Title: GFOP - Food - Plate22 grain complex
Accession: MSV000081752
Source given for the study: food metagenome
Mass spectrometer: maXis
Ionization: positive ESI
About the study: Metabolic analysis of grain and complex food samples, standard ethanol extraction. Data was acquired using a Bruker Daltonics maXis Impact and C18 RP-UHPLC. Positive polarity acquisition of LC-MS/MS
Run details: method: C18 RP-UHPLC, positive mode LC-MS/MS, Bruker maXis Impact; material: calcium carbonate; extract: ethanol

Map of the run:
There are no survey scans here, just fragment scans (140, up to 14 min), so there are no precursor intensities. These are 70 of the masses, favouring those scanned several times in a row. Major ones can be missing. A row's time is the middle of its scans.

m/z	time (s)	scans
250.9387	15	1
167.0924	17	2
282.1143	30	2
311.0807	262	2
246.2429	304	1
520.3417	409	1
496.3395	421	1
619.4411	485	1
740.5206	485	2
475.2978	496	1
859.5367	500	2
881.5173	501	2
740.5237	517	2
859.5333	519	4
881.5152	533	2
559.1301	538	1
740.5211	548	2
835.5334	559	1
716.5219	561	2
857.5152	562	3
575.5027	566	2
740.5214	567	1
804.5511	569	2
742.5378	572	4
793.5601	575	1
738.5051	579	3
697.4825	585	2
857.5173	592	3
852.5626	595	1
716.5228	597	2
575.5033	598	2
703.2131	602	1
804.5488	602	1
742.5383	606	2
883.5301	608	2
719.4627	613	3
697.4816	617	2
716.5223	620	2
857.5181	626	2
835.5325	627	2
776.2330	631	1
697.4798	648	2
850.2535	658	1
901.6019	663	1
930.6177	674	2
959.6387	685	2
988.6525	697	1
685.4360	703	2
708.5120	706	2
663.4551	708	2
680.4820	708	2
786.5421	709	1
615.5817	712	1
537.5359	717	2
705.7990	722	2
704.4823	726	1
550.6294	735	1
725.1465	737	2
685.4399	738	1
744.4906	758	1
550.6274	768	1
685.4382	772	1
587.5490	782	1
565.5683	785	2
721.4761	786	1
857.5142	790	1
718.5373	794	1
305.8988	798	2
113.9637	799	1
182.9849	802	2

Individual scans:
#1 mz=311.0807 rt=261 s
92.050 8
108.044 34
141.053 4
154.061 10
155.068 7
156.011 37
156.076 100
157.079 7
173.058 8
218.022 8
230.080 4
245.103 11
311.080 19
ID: [M+H]+ of C12H14N4O4S, probably Sulfadimethoxine, COc1cc(NS(=O)(=O)c2ccc(N)cc2)nc(OC)n1. Confidence 0.79. Class: Benzene and substituted derivatives.
Possible structures for C12H14N4O4S [M+H]+ (probability):
Sulfadimethoxine, COc1cc(NS(=O)(=O)c2ccc(N)cc2)nc(OC)n1: 79%
sulphamoprine, COc1cc(OC)nc(NS(=O)(=O)c2ccc(N)cc2)n1: 9%
Sulfadoxine, COc1ncnc(NS(=O)(=O)c2ccc(N)cc2)c1OC: 5%
other: 7%
Peaks:
92.050: C6H6N+ (*c1ccc(N)cc1)
108.044: C6H6NO+
154.061: C6H8N3O2+ (*Nc1cc(OC)nc(OC)n1)
156.011: C6H6NO2S+ (*S(=O)(=O)c1ccc(N)cc1)
156.076: C6H10N3O2+ (*Nc1cc(OC)nc(OC)n1)
218.022: C6H8N3O4S+ (*S(=O)(=O)Nc1cc(OC)nc(OC)n1)
245.103: C12H13N4O2+ loss of H2O2S
311.080: C12H15N4O4S+ (precursor)

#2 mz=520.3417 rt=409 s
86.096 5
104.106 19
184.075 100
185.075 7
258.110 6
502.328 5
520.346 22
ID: [M+H]+ of LPC 18:2, C26H50NO7P (rule-based lipid annotation).
Peaks:
86.096: C5H12N+
104.106: C5H14NO+
258.110: C8H21NO6P+
502.328: C26H49NO6P+ loss of H2O
520.346: C26H51NO7P+ (precursor)

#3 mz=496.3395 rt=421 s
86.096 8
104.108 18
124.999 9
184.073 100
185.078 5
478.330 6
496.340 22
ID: [M+H]+ of LPC 16:0, C24H50NO7P (rule-based lipid annotation). The spectrum gives chain length, not branching or attachment site.
Peaks:
86.096: C5H12N+
104.108: C5H14NO+
124.999: C2H6O4P+
184.073: C5H15NO4P+
478.330: C24H49NO6P+ loss of H2O
496.340: C24H51NO7P+ (precursor)

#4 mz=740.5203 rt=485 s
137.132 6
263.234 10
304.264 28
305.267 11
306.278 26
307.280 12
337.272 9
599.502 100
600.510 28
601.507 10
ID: Lipid: PE 36:4 (C41H74NO8P, [M+H]+).
Peaks:
137.132: C10H17+
304.264: C20H34NO+
306.278: C20H36NO+
599.502: C39H67O4+
600.510: C35H71NO4P+

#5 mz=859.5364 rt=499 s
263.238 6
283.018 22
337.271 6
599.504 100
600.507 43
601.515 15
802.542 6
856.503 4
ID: Probably PI 36:4, C45H79O13P, as [M+H]+. Another ion of the same compound would help confirm this. Confidence 0.87.
Peaks:
263.238: C18H31O+
599.504: C39H67O4+

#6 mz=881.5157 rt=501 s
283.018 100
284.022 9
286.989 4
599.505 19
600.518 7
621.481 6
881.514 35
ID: Comes out with scan 5, and the two masses fit one molecule, C45H79O13P, as [M+H]+ there and [M+Na]+ here. That would make the ion C45H79NaO13P+.
Peaks:
283.018: C6H13NaO9P+
599.505: C39H67O4+
881.514: C45H79NaO13P+ (precursor)

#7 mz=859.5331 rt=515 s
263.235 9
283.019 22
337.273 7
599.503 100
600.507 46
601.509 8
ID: Tentatively the lipid PI 36:4 (C45H79O13P, [M+H]+). Confidence 0.60.
Peaks:
337.273: C21H37O3+
599.503: C39H67O4+

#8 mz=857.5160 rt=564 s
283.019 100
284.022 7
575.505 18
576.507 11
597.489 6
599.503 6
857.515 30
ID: Ion C43H79NaO13P+, likely [M+Na]+ of C43H79O13P; structure open. Confidence 0.99.
Peaks:
283.019: C6H13NaO9P+
575.505: C37H67O4+
597.489: C39H65O4+
857.515: C43H79NaO13P+ (precursor)

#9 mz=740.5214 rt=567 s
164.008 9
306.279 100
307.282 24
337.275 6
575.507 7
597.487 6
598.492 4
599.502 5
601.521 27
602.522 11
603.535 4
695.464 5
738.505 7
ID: Likely LNAPE 18:2/N-18:2, CCCCCC=CCC=CCCCCCCCC(=O)NCCOP(=O)(O)OCC(O)COC(=O)CCCCCCCC=CCC=CCCCCC or a close isomer (C41H74NO8P, [M+H]+). Confidence 0.76.
Peaks:
306.279: C20H36NO+
337.275: C21H37O3+
599.502: C39H67O4+
601.521: C39H69O4+
603.535: C39H71O4+
695.464: C39H68O8P+ loss of C2H7N

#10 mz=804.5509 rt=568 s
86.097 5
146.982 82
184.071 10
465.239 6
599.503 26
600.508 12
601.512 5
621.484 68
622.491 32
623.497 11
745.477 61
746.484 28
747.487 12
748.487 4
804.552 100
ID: Tentatively the lipid PC 36:4 (C44H80NO8P, [M+Na]+). Confidence 0.60.
Peaks:
86.097: C5H12N+
146.982: C2H5NaO4P+
622.491: C35H70NNaO4P+
745.477: C41H71NaO8P+ loss of C3H9N
746.484: C41H72NaO8P+•
804.552: C44H80NNaO8P+ (precursor)

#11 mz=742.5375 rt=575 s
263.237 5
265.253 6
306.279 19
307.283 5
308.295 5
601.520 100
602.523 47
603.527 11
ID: [M+H]+ of PE 36:3, C41H76NO8P (rule-based lipid annotation).
Peaks:
263.237: C18H31O+
265.253: C18H33O+
306.279: C20H36NO+
308.295: C20H38NO+
601.520: C39H69O4+

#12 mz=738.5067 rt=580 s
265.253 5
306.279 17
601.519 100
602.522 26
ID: Ion C39H74NNaO8P+, likely [M+Na]+ of C39H74NO8P; structure open. Confidence 0.82.
Peaks:
265.253: C18H33O+
306.279: C20H36NO+

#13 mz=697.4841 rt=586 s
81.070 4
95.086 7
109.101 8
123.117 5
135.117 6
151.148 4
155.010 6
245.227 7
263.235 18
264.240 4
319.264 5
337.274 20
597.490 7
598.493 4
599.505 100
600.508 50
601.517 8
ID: Ion C39H70O8P+, likely [M+H]+ of C39H69O8P; structure open. Confidence 0.98.
Peaks:
81.070: C6H9+
95.086: C7H11+
109.101: C8H13+
123.117: C9H15+
135.117: C10H15+
151.148: C11H19+
155.010: C3H8O5P+
245.227: C18H29+
319.264: C21H35O2+
337.274: C21H37O3+
597.490: C39H65O4+
599.505: C39H67O4+ loss of H3PO4
600.508: C39H68O4+•
601.517: C39H69O4+ loss of HO4P

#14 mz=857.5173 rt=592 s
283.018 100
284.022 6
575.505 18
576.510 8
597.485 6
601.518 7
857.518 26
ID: Ion C43H79NaO13P+, likely [M+Na]+ of C43H79O13P; structure open. Confidence 0.99.
Peaks:
283.018: C6H13NaO9P+
575.505: C37H67O4+
857.518: C43H79NaO13P+ (precursor)

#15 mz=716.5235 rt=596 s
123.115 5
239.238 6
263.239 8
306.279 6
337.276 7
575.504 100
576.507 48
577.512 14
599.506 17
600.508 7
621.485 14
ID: PE 34:2, C39H74NO8P, [M+H]+; phosphatidylethanolamine by its class-specific fragments.
Peaks:
306.279: C20H36NO+
575.504: C37H67O4+
621.485: C34H70O7P+ loss of C5H5NO

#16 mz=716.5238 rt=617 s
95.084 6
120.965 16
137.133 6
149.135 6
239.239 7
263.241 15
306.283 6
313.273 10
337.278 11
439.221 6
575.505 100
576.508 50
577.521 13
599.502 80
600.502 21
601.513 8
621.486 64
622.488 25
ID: Fragments are those of a phosphatidylethanolamine. Mass fits PE 34:2, C39H74NO8P, as [M+H]+.
Peaks:
137.133: C10H17+
313.273: C19H37O3+
337.278: C24H35N+•
575.505: C37H67O4+
577.521: C37H69O4+
621.486: C34H70O7P+ loss of C5H5NO

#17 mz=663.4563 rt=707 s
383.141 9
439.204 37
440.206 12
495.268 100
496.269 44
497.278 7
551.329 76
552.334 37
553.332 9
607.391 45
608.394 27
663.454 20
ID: [M+H]+ of Tris(2,4-di-tert-butylphenyl)phosphate (C42H63O4P); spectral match. CC(C)(C)c1ccc(OP(=O)(Oc2ccc(C(C)(C)C)cc2C(C)(C)C)Oc2ccc(C(C)(C)C)cc2C(C)(C)C)c(C(C)(C)C)c1.
Peaks:
383.141: C22H24O4P+
439.204: C26H32O4P+
495.268: C30H40O4P+
551.329: C34H48O4P+
607.391: C38H56O4P+ loss of C4H8
663.454: C42H64O4P+ (precursor)

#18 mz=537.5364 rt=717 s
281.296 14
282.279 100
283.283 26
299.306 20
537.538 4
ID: [M+H]+ of C34H68N2O2; a weak lead is N-[2-(hexadecanoylamino)ethyl]hexadecanamide, CCCCCCCCCCCCCCCC(=O)NCCNC(=O)CCCCCCCCCCCCCCC or something close to it. Confidence 0.68.
Peaks:
281.296: C18H37N2+
282.279: C18H36NO+
299.306: C18H39N2O+
537.538: C34H69N2O2+ (precursor)

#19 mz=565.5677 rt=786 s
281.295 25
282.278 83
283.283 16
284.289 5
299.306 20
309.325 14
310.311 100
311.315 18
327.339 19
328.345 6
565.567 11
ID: Likely N-[2-(hexadecanoylamino)ethyl]octadecanamide, CCCCCCCCCCCCCCCCCC(=O)NCCNC(=O)CCCCCCCCCCCCCCC or a close isomer (C36H72N2O2, [M+H]+). Confidence 0.73.
Peaks:
281.295: C18H37N2+
282.278: C18H36NO+
299.306: C18H39N2O+
310.311: C20H40NO+
565.567: C36H73N2O2+ (precursor)

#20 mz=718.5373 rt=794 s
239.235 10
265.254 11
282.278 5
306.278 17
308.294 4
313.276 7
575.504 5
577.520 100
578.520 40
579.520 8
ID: [M+H]+ of PE 34:1, C39H76NO8P (rule-based lipid annotation).
Peaks:
265.254: C18H33O+
282.278: C18H36NO+
306.278: C20H36NO+
308.294: C20H38NO+
575.504: C37H67O4+
577.520: C37H69O4+

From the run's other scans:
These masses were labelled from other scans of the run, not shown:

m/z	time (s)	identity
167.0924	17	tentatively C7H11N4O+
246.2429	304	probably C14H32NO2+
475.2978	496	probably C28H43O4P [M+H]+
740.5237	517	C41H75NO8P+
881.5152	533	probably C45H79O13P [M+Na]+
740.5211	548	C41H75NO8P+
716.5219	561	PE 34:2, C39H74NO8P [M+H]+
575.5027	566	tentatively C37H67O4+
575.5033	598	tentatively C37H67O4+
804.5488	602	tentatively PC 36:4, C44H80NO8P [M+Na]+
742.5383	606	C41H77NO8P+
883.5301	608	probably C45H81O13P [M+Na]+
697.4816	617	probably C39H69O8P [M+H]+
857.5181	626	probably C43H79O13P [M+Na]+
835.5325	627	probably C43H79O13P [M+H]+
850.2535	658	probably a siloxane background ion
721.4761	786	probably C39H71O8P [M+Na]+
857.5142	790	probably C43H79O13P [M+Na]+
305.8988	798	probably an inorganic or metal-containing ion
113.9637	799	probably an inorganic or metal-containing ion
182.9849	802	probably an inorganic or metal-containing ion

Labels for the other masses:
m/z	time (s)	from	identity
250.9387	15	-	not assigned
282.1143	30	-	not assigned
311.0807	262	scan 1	likely Sulfadimethoxine, C12H14N4O4S [M+H]+, often an added standard
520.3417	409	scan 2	LPC 18:2, C26H50NO7P [M+H]+
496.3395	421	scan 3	LPC 16:0, C24H50NO7P [M+H]+
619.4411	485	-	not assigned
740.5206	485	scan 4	PE 36:4, C41H74NO8P [M+H]+
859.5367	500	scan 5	likely PI 36:4, C45H79O13P [M+H]+
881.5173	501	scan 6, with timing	probably [M+Na]+ of the molecule that gives 859.5367 (likely PI 36:4)
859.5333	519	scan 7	tentatively PI 36:4, C45H79O13P [M+H]+
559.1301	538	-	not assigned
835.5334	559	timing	probably [M+H]+ of the molecule that gives 857.5152 (C43H79O13P)
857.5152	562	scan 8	probably C43H79O13P [M+Na]+
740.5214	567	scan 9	likely LNAPE 18:2/N-18:2 or an isomer, C41H74NO8P [M+H]+
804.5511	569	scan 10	tentatively PC 36:4, C44H80NO8P [M+Na]+
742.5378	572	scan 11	PE 36:3, C41H76NO8P [M+H]+
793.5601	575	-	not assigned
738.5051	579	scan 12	probably C39H74NO8P [M+Na]+
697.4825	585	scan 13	probably C39H69O8P [M+H]+
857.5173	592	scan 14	probably C43H79O13P [M+Na]+
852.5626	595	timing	probably [M+NH4]+ of the molecule that gives 857.5173 (C43H79O13P)
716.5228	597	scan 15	PE 34:2, C39H74NO8P [M+H]+
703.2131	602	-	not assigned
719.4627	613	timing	probably [M+Na]+ of the molecule that gives 697.4816 (C39H69O8P)
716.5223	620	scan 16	PE 34:2, C39H74NO8P [M+H]+
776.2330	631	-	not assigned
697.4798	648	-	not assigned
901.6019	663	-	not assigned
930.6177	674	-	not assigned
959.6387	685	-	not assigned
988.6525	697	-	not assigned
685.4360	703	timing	probably [M+Na]+ of the molecule that gives 663.4551 (putatively Tris(2,4-di-tert-butylphenyl)phosphate), usually a lab contaminant
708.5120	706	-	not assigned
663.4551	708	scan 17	putatively Tris(2,4-di-tert-butylphenyl)phosphate, C42H63O4P [M+H]+, usually a lab contaminant
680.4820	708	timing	probably [M+NH4]+ of the molecule that gives 663.4551 (putatively Tris(2,4-di-tert-butylphenyl)phosphate), usually a lab contaminant
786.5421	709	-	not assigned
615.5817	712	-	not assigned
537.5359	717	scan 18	tentatively N-[2-(hexadecanoylamino)ethyl]hexadecanamide or an isomer, C34H68N2O2 [M+H]+, usually a lab contaminant
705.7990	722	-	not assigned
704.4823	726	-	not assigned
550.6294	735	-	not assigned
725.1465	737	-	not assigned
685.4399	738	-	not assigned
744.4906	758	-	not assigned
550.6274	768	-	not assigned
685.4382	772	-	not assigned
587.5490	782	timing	probably [M+Na]+ of the molecule that gives 565.5683 (likely N-[2-(hexadecanoylamino)ethyl]octadecanamide or an isomer), usually a lab contaminant
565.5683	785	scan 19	likely N-[2-(hexadecanoylamino)ethyl]octadecanamide or an isomer, C36H72N2O2 [M+H]+, usually a lab contaminant
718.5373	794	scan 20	PE 34:1, C39H76NO8P [M+H]+

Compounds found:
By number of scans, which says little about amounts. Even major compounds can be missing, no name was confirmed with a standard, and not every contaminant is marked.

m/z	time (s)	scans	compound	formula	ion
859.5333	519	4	tentatively PI 36:4	C45H79O13P	[M+H]+
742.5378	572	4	PE 36:3	C41H76NO8P	[M+H]+
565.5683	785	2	likely N-[2-(hexadecanoylamino)ethyl]octadecanamide or an isomer, usually a lab contaminant	C36H72N2O2	[M+H]+
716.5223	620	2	PE 34:2	C39H74NO8P	[M+H]+
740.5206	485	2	PE 36:4	C41H74NO8P	[M+H]+
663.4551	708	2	putatively Tris(2,4-di-tert-butylphenyl)phosphate, usually a lab contaminant	C42H63O4P	[M+H]+
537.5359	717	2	tentatively N-[2-(hexadecanoylamino)ethyl]hexadecanamide or an isomer, usually a lab contaminant	C34H68N2O2	[M+H]+
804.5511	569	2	tentatively PC 36:4	C44H80NO8P	[M+Na]+
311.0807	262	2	likely Sulfadimethoxine, often an added standard	C12H14N4O4S	[M+H]+
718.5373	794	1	PE 34:1	C39H76NO8P	[M+H]+
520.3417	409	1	LPC 18:2	C26H50NO7P	[M+H]+
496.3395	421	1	LPC 16:0	C24H50NO7P	[M+H]+
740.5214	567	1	likely LNAPE 18:2/N-18:2 or an isomer	C41H74NO8P	[M+H]+